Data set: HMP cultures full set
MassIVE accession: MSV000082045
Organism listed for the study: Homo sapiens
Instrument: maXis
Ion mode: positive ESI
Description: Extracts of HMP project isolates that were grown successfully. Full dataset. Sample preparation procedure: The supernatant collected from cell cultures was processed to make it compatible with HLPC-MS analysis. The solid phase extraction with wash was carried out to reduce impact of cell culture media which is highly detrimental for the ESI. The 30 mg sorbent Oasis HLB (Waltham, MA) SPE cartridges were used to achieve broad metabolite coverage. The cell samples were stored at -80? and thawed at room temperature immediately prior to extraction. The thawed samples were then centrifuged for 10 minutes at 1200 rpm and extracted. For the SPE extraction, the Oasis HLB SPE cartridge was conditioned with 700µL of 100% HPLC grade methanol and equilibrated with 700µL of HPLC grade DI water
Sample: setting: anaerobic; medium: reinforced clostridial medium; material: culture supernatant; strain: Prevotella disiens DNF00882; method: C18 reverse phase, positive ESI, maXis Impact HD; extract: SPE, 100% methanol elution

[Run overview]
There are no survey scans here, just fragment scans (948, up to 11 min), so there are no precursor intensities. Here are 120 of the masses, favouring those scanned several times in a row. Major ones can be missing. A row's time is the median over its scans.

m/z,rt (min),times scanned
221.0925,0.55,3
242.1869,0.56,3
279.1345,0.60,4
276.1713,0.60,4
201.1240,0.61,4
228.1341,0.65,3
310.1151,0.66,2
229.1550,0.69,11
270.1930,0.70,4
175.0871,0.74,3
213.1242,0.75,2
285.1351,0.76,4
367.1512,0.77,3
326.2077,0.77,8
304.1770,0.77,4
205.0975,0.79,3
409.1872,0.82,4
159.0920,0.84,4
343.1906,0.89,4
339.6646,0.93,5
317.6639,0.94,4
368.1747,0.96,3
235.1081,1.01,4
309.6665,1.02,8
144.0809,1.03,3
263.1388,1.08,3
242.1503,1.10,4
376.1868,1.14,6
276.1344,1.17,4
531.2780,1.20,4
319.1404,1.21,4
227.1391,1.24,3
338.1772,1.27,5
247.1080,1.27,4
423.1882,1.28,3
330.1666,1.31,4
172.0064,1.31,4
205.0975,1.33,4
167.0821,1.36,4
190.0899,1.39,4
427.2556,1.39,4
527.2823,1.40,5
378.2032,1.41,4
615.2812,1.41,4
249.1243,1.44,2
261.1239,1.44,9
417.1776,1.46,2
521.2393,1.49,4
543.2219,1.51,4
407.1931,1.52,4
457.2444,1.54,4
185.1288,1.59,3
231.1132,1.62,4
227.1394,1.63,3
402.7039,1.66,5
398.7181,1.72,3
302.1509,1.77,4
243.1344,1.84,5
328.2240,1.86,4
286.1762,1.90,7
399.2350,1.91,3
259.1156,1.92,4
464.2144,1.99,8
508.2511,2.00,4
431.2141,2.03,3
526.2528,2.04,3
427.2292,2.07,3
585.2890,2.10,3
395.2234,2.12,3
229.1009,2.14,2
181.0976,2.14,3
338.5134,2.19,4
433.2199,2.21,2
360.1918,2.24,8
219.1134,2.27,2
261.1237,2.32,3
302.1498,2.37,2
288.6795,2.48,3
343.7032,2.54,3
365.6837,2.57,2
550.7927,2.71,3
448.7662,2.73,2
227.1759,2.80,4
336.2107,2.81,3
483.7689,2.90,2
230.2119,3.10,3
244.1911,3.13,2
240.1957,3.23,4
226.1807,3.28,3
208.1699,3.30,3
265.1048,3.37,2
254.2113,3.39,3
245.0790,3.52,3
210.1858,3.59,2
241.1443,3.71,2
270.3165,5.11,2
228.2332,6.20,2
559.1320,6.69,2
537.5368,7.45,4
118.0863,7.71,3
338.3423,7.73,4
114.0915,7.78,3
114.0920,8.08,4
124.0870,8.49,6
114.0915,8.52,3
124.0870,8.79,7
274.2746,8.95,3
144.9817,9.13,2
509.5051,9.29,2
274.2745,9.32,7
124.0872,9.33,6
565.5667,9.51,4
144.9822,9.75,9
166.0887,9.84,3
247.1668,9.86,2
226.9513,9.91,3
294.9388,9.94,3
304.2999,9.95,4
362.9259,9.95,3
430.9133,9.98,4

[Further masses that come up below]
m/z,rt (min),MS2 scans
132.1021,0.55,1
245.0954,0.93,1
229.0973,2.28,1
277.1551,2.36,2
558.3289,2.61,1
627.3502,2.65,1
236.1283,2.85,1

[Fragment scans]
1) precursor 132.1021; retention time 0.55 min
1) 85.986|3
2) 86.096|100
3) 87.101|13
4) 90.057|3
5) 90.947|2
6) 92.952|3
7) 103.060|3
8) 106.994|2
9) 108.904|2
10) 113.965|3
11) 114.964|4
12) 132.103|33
Precursor loses CH2O2 to 86.096. Tentatively Leucine, CC(C)CC(N)C(=O)O or a related isomer (C6H13NO2, [M+H]+). (p = 0.56) Likely class: Carboxylic acids and derivatives. This scan alone may not settle the call.

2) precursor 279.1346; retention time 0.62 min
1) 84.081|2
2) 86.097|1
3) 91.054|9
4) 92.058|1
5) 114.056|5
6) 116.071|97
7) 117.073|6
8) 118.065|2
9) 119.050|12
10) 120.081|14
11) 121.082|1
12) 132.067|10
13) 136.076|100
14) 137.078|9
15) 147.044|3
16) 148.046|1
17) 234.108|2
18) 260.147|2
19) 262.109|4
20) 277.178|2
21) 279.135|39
Putatively tyrosyl-proline (C14H18N2O4, [M+H]+): NC(Cc1ccc(O)cc1)C(=O)N1CCCC1C(=O)O. Compound class: Organic acids and derivatives > Carboxylic acids and derivatives.

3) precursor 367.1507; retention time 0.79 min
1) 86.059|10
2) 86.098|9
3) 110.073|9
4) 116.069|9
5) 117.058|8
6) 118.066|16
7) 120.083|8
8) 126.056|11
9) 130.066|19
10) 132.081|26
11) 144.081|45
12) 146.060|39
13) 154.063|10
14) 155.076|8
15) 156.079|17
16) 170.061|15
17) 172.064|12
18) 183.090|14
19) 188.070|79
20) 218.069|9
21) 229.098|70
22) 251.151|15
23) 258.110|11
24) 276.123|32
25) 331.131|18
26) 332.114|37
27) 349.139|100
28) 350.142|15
Precursor loses H2O to 349.139, H2O + NH3 to 332.114, 2 H2O to 331.131. Assigned ions: 349.139 C17H21N2O6+, 229.098 C13H13N2O2+, 188.070 C11H10NO2+, 144.081 C10H10N+. Likely 1-beta-D-Glucopyranosyl-L-tryptophan, NC(Cc1cn(C2OC(CO)C(O)C(O)C2O)c2ccccc12)C(=O)O or a close isomer (C17H22N2O7, [M+H]+). (p = 0.82)

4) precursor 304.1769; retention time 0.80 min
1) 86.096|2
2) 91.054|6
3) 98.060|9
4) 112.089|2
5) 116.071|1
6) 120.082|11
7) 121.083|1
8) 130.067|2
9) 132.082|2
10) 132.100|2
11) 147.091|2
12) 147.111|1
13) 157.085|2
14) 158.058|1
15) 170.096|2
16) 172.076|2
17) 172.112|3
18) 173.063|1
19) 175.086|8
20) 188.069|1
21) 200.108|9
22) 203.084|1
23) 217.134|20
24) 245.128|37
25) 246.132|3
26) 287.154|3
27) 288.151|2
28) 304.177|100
Assigned product ions: 245.128 C14H17N2O2+, 217.134 C13H17N2O+, 200.108 C13H14NO+. Likely N=C(N)NCCCC1NC(=O)C(Cc2ccccc2)NC1=O or a close isomer (C15H21N5O2, [M+H]+). (p = 0.77) Likely class: Carboxylic acids and derivatives.

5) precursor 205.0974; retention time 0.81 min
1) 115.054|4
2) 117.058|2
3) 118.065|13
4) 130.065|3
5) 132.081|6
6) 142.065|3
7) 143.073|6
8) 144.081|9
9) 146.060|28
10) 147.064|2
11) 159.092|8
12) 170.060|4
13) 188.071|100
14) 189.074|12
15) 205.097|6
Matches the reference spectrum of Tryptophan. Formula C11H12N2O2, ion [M+H]+, structure c1(CC(N)C(=O)O)c[nH]c2ccccc12. The spectrum does not separate it from O=C(O)CNCc1c[nH]c2ccccc12. Class: Indoles and derivatives.

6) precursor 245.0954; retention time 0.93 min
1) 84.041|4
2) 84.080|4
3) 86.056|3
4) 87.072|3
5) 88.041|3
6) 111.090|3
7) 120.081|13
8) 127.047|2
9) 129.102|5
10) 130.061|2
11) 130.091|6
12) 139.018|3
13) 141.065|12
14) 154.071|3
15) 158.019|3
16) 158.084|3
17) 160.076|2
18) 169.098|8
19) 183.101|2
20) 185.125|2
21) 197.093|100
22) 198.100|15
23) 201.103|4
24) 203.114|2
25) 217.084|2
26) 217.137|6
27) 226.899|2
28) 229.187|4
Precursor loses CH4S to 197.093. Fragment formulas: 197.093 C9H13N2O3+, 141.065 C6H9N2O2+. Tentatively CSCCC1NC(=O)C2CC(O)CN2C1=O or a related isomer (C10H16N2O3S, [M+H]+). (p = 0.58) Likely class: Carboxylic acids and derivatives.

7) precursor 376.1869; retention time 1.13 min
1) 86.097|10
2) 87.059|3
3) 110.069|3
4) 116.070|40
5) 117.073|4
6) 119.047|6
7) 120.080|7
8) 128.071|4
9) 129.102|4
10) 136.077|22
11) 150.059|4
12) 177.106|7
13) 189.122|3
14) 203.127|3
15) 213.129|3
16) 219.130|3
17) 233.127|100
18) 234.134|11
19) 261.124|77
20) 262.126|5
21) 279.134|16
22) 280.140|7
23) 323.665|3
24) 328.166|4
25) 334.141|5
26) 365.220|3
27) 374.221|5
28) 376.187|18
Likely Pro-Tyr-Pro, O=C(NC(Cc1ccc(O)cc1)C(=O)N1CCCC1C(=O)O)C1CCCN1 or a close isomer (C19H25N3O5, [M+H]+). (p = 0.71)

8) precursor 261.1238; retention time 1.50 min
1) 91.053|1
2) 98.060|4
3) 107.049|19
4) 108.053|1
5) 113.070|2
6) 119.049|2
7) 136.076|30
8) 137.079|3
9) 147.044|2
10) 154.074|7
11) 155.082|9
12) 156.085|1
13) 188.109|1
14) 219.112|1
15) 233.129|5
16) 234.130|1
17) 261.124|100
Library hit: cyclo(tyrosyl-prolyl); C14H16N2O3; [M+H]+; O=C1C(Cc2ccc(O)cc2)N=C(O)C2CCCN12. Belongs to Organic acids and derivatives > Carboxylic acids and derivatives.

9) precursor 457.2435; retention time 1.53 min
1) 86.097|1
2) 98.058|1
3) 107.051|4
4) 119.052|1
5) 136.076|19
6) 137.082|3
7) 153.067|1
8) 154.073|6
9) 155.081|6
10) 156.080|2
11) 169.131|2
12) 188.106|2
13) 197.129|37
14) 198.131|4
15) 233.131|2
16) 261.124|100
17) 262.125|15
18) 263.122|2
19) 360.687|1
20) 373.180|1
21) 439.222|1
Tentatively Mabetailiamide, CC(C)C1NC(=O)C2CCCN2C(=O)C(Cc2ccc(O)cc2)NC(=O)C2CCCN2C1=O or a related isomer (C24H32N4O5, [M+H]+). (p = 0.60) Likely class: Carboxylic acids and derivatives.

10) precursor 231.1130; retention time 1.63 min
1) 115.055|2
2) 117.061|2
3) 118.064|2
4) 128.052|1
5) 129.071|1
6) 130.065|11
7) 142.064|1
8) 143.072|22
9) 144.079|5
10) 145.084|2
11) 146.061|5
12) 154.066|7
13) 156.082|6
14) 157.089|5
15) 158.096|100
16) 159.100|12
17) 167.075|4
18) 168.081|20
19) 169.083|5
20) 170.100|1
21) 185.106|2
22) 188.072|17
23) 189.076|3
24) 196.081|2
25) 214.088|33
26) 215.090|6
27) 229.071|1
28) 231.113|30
Peaks explained: 188.072 C11H10NO2+, 168.081 C12H10N+, 158.096 C11H12N+. Putatively Tetrahydroharman-3-carboxylic acid (C13H14N2O2, [M+H]+): CC1NC(C(=O)O)Cc2c1[nH]c1ccccc21 Isomers are not excluded. (Alkaloids and derivatives / Harmala alkaloids)

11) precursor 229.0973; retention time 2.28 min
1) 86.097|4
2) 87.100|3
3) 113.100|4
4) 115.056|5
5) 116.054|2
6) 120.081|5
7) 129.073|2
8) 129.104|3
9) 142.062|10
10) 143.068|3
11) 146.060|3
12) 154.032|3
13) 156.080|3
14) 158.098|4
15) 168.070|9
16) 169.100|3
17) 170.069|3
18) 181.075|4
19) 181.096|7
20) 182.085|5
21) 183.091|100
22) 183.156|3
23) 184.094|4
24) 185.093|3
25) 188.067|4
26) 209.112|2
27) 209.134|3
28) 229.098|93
Precursor loses CH2O2 to 183.091. [M+H]+ of C13H12N2O2; best candidate, uncertain: CC1=NC(C(=O)O)Cc2c1[nH]c1ccccc21. This scan alone may not settle the call. (p = 0.56).
Possible structures for C13H12N2O2 [M+H]+ (probability): CC1=NC(C(=O)O)Cc2c1[nH]c1ccccc21 0.56; something else 0.44

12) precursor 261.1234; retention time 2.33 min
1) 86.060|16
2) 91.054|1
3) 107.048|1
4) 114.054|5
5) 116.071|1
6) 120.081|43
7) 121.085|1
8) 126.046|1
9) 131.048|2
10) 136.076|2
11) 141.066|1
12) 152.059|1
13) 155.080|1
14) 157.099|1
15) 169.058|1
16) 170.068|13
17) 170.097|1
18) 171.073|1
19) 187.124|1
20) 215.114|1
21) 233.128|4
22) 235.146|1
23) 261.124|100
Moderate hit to cyclo(Phe-4-Hyp), O=C1NC(Cc2ccccc2)C(=O)N2CC(O)CC12; C14H16N2O3 as [M+H]+. The formula is firmer than the structure. Belongs to Carboxylic acids and derivatives.

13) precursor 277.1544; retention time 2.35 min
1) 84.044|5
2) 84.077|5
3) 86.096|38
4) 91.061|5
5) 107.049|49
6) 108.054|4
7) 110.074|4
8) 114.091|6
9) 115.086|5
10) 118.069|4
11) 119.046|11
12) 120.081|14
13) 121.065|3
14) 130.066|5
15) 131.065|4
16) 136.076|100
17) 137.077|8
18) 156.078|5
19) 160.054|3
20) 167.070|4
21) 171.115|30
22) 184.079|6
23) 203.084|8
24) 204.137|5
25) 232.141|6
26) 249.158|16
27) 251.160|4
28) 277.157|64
Fragment formulas: 249.158 C14H21N2O2+, 136.076 C8H10NO+, 107.049 C7H7O+, 86.096 C5H12N+. Level 3: C15H20N2O3 | [M+H]+ | Cyclo(Tyr-Leu) or isomer | CC(C)CC1NC(=O)C(Cc2ccc(O)cc2)NC1=O. (Organic acids and derivatives / Carboxylic acids and derivatives)

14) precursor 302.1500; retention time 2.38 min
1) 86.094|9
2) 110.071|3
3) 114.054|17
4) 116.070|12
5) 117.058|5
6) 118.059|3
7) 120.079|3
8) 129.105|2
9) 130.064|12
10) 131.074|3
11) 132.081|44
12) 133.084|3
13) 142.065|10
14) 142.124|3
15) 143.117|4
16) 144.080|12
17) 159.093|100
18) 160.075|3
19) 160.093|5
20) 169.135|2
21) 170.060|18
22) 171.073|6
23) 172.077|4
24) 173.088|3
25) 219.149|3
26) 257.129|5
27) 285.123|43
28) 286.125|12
Neutral losses: H3N (ammonia) to 285.123. Diagnostic: 159.093 tryptophan immonium. Level 3: C16H19N3O3 | [M+H]+ | trp-pro or isomer | O=C(O)C1CCCN1C(=O)C(N)Cc1c[nH]c2ccccc12. (Organic acids and derivatives > Carboxylic acids and derivatives)

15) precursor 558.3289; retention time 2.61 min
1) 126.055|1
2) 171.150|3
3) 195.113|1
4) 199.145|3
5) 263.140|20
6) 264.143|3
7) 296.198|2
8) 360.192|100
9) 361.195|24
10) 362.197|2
Likely CC(C)C(N)C(=O)NC(C(=O)N1CCCC1C(=O)N1CCCC1C(=O)NC(Cc1ccccc1)C(=O)O)C(C)C or a close isomer (C29H43N5O6, [M+H]+). (p = 0.78) Likely class: Polypeptides.

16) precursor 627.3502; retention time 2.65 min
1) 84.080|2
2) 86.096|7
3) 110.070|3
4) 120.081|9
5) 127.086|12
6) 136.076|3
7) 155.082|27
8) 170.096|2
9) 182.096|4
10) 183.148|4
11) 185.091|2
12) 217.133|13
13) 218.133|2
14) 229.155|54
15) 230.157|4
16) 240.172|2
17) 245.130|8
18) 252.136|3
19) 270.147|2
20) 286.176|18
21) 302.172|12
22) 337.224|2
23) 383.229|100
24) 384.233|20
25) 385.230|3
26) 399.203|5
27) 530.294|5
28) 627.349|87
Likely Isoleucine, L-prolyl-phenylalanyl-prolylglycyl-prolyl-, CCC(C)C(NC(=O)C1CCCN1C(=O)CNC(=O)C1CCCN1C(=O)C(Cc1ccccc1)NC(=O)C1CCCN1)C(=O)O or a close isomer (C32H46N6O7, [M+H]+). (p = 0.70) Likely class: Polypeptides.

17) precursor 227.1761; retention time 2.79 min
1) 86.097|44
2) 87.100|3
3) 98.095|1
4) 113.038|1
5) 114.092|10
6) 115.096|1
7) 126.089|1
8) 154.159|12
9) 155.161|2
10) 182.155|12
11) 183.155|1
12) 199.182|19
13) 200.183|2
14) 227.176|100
Precursor loses CO to 199.182, CH3NO to 182.155. Peaks explained: 182.155 C11H20NO+, 154.159 C10H20N+, 114.092 C6H12NO+, 86.097 C5H12N+. Tentatively Cyclo(L-leucyl-leucyl), CC(C)CC1NC(=O)C(CC(C)C)NC1=O or a related isomer (C12H22N2O2, [M+H]+). (p = 0.52) Likely class: Carboxylic acids and derivatives.

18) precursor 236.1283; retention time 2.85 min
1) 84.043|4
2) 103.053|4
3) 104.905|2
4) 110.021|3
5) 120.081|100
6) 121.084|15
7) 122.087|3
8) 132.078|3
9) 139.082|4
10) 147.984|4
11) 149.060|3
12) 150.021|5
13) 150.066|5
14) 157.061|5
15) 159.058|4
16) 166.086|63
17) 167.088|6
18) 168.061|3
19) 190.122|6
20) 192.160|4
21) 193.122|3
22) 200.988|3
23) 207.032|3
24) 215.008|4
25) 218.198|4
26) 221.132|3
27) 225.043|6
[M+H]+ of C13H17NO3: Phe-C4:0, CCCC(=O)NC(Cc1ccccc1)C(=O)O, or an isomer much like it. (p = 0.92). Likely class: Carboxylic acids and derivatives. This scan alone may not settle the call.
Possible structures for C13H17NO3 [M+H]+ (probability): Phe-C4:0, CCCC(=O)NC(Cc1ccccc1)C(=O)O 0.20; 2-(2-methylpropanoylamino)-3-phenylpropanoic acid, CC(C)C(=O)NC(Cc1ccccc1)C(=O)O 0.07; something else 0.73

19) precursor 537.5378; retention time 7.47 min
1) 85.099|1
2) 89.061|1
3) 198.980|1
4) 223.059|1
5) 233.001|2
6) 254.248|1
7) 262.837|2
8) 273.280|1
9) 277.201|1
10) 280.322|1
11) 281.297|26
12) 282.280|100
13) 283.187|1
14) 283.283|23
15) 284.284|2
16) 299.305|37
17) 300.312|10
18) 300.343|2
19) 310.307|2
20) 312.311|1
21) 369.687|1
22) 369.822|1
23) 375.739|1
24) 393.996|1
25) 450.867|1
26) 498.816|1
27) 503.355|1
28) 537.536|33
Fragments: 299.305 C18H39N2O+, 282.280 C18H36NO+, 281.297 C18H37N2+. Tentatively N-[2-(hexadecanoylamino)ethyl]hexadecanamide, CCCCCCCCCCCCCCCC(=O)NCCNC(=O)CCCCCCCCCCCCCCC or a related isomer (C34H68N2O2, [M+H]+). (p = 0.67) Likely class: Fatty Acyls.

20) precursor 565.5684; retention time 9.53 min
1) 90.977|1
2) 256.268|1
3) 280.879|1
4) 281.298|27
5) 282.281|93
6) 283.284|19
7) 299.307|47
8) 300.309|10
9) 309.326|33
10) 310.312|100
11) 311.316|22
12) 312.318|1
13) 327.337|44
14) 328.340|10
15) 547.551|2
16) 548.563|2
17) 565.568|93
Likely N-[2-(hexadecanoylamino)ethyl]octadecanamide, CCCCCCCCCCCCCCCCCC(=O)NCCNC(=O)CCCCCCCCCCCCCCC or a close isomer (C36H72N2O2, [M+H]+). (p = 0.73) Likely class: Fatty Acyls.

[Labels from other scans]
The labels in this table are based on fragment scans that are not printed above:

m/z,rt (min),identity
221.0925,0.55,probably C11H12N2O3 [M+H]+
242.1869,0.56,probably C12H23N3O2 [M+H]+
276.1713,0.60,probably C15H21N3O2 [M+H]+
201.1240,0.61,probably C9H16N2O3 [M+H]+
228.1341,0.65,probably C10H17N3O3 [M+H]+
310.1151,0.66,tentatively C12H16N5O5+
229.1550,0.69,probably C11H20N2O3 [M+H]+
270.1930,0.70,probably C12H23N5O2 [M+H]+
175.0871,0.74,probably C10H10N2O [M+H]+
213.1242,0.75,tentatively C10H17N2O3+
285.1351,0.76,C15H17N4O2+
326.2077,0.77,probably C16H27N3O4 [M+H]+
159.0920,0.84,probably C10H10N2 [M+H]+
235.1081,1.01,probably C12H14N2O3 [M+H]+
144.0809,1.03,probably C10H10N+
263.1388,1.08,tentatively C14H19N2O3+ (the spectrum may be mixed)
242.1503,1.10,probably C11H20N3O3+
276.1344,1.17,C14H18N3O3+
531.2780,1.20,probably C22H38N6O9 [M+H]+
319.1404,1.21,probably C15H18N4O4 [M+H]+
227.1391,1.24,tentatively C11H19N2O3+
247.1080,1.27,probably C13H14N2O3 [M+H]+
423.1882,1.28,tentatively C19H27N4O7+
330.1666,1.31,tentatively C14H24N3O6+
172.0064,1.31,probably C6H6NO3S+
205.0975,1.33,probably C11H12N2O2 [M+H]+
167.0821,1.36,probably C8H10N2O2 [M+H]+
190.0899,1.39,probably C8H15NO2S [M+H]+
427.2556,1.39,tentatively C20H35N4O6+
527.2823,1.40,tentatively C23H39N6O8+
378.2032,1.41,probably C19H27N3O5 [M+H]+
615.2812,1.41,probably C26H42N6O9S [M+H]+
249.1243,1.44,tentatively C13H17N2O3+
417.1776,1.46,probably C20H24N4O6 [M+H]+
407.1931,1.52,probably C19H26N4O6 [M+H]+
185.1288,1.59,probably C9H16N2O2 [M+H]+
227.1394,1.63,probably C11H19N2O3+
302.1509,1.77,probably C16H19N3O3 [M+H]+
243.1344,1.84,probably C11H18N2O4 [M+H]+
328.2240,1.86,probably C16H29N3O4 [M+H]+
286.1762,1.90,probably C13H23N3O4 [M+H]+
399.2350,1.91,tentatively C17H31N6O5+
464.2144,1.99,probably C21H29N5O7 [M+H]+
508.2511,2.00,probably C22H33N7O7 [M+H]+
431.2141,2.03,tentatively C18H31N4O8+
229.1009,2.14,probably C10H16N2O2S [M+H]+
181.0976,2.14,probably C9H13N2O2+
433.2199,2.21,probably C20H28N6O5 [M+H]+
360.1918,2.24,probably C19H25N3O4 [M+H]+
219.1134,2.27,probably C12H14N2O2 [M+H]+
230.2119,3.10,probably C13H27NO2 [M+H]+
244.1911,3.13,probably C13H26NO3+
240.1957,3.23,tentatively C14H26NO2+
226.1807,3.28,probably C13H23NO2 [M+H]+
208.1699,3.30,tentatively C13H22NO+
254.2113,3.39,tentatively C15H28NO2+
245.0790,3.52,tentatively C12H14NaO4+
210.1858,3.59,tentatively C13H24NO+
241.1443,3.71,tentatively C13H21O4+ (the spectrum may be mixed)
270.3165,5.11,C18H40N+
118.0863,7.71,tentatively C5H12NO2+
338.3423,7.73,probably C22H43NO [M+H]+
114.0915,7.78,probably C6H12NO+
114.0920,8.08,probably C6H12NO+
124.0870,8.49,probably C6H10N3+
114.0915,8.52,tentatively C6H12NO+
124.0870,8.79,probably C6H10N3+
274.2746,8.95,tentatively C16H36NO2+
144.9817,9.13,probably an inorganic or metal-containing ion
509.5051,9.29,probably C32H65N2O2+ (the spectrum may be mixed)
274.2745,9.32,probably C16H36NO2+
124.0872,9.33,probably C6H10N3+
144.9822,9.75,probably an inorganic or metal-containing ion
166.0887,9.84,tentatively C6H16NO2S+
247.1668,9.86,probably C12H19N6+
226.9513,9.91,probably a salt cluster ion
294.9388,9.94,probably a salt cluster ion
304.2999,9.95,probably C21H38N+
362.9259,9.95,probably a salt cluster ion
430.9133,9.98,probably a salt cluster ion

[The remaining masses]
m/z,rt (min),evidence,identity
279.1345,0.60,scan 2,"putatively tyrosyl-proline, C14H18N2O4 [M+H]+"
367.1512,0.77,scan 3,"likely 1-beta-D-Glucopyranosyl-L-tryptophan or an isomer, C17H22N2O7 [M+H]+"
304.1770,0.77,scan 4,"likely N=C(N)NCCCC1NC(=O)C(Cc2ccccc2)NC1=O or an isomer, C15H21N5O2 [M+H]+"
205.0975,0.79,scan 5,"putatively Tryptophan or an isomer, C11H12N2O2 [M+H]+"
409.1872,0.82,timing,probably [2M+H]+ of the molecule that gives 205.0975 (putatively Tryptophan or an isomer)
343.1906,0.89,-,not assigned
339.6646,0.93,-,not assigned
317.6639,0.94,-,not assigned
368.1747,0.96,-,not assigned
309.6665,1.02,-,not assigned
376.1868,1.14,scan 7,"likely Pro-Tyr-Pro or an isomer, C19H25N3O5 [M+H]+"
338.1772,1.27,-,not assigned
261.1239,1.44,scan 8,"putatively cyclo(tyrosyl-prolyl), C14H16N2O3 [M+H]+"
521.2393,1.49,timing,probably [2M+H]+ of the molecule that gives 261.1239 (putatively cyclo(tyrosyl-prolyl))
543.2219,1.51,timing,probably [2M+Na]+ of the molecule that gives 261.1239 (putatively cyclo(tyrosyl-prolyl))
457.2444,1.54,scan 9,"tentatively Mabetailiamide or an isomer, C24H32N4O5 [M+H]+"
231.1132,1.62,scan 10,"putatively Tetrahydroharman-3-carboxylic acid, C13H14N2O2 [M+H]+"
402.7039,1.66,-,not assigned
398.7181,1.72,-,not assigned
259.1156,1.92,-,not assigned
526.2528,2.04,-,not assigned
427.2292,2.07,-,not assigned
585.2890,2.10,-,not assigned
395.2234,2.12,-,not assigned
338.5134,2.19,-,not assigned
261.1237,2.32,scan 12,"tentatively cyclo(Phe-4-Hyp) or an isomer, C14H16N2O3 [M+H]+"
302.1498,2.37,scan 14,"tentatively trp-pro or an isomer, C16H19N3O3 [M+H]+"
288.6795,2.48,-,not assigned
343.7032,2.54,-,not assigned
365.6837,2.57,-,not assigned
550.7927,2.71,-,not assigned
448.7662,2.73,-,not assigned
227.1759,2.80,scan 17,"tentatively Cyclo(L-leucyl-leucyl) or an isomer, C12H22N2O2 [M+H]+"
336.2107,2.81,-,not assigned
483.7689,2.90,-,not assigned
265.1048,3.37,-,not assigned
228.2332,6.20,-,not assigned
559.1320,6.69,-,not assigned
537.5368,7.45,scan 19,"tentatively N-[2-(hexadecanoylamino)ethyl]hexadecanamide or an isomer, C34H68N2O2 [M+H]+, usually a lab contaminant"
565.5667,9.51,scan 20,"likely N-[2-(hexadecanoylamino)ethyl]octadecanamide or an isomer, C36H72N2O2 [M+H]+, usually a lab contaminant"
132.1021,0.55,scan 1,"tentatively Leucine or an isomer, C6H13NO2 [M+H]+"
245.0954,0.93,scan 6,"tentatively CSCCC1NC(=O)C2CC(O)CN2C1=O or an isomer, C10H16N2O3S [M+H]+"
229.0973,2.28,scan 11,"tentatively CC1=NC(C(=O)O)Cc2c1[nH]c1ccccc21, C13H12N2O2 [M+H]+"
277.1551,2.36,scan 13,"tentatively Cyclo(Tyr-Leu) or an isomer, C15H20N2O3 [M+H]+"
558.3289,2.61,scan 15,"likely CC(C)C(N)C(=O)NC(C(=O)N1CCCC1C(=O)N1CCCC1C(=O)NC(Cc1ccccc1)C(=O)O)C(C)C or an isomer, C29H43N5O6 [M+H]+"
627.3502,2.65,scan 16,"likely Isoleucine, L-prolyl-phenylalanyl-prolylglycyl-prolyl- or an isomer, C32H46N6O7 [M+H]+"
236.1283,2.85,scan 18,"likely Phe-C4:0 or an isomer, C13H17NO3 [M+H]+"

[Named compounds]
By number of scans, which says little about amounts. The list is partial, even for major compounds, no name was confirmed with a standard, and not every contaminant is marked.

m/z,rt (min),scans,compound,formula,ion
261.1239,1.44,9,putatively cyclo(tyrosyl-prolyl),C14H16N2O3,[M+H]+
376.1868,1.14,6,likely Pro-Tyr-Pro or an isomer,C19H25N3O5,[M+H]+
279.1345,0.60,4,putatively tyrosyl-proline,C14H18N2O4,[M+H]+
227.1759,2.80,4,tentatively Cyclo(L-leucyl-leucyl) or an isomer,C12H22N2O2,[M+H]+
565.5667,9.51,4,"likely N-[2-(hexadecanoylamino)ethyl]octadecanamide or an isomer, usually a lab contaminant",C36H72N2O2,[M+H]+
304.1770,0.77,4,likely N=C(N)NCCCC1NC(=O)C(Cc2ccccc2)NC1=O or an isomer,C15H21N5O2,[M+H]+
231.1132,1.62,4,putatively Tetrahydroharman-3-carboxylic acid,C13H14N2O2,[M+H]+
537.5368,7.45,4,"tentatively N-[2-(hexadecanoylamino)ethyl]hexadecanamide or an isomer, usually a lab contaminant",C34H68N2O2,[M+H]+
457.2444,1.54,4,tentatively Mabetailiamide or an isomer,C24H32N4O5,[M+H]+
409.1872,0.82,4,putatively Tryptophan or an isomer,C11H12N2O2,probably [2M+H]+
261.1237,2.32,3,tentatively cyclo(Phe-4-Hyp) or an isomer,C14H16N2O3,[M+H]+
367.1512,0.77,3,likely 1-beta-D-Glucopyranosyl-L-tryptophan or an isomer,C17H22N2O7,[M+H]+
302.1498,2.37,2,tentatively trp-pro or an isomer,C16H19N3O3,[M+H]+
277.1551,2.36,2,tentatively Cyclo(Tyr-Leu) or an isomer,C15H20N2O3,[M+H]+
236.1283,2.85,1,likely Phe-C4:0 or an isomer,C13H17NO3,[M+H]+
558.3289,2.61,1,likely CC(C)C(N)C(=O)NC(C(=O)N1CCCC1C(=O)N1CCCC1C(=O)NC(Cc1ccccc1)C(=O)O)C(C)C or an isomer,C29H43N5O6,[M+H]+
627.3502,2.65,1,"likely Isoleucine, L-prolyl-phenylalanyl-prolylglycyl-prolyl- or an isomer",C32H46N6O7,[M+H]+
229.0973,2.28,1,tentatively CC1=NC(C(=O)O)Cc2c1[nH]c1ccccc21,C13H12N2O2,[M+H]+
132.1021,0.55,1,tentatively Leucine or an isomer,C6H13NO2,[M+H]+
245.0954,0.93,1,tentatively CSCCC1NC(=O)C2CC(O)CN2C1=O or an isomer,C10H16N2O3S,[M+H]+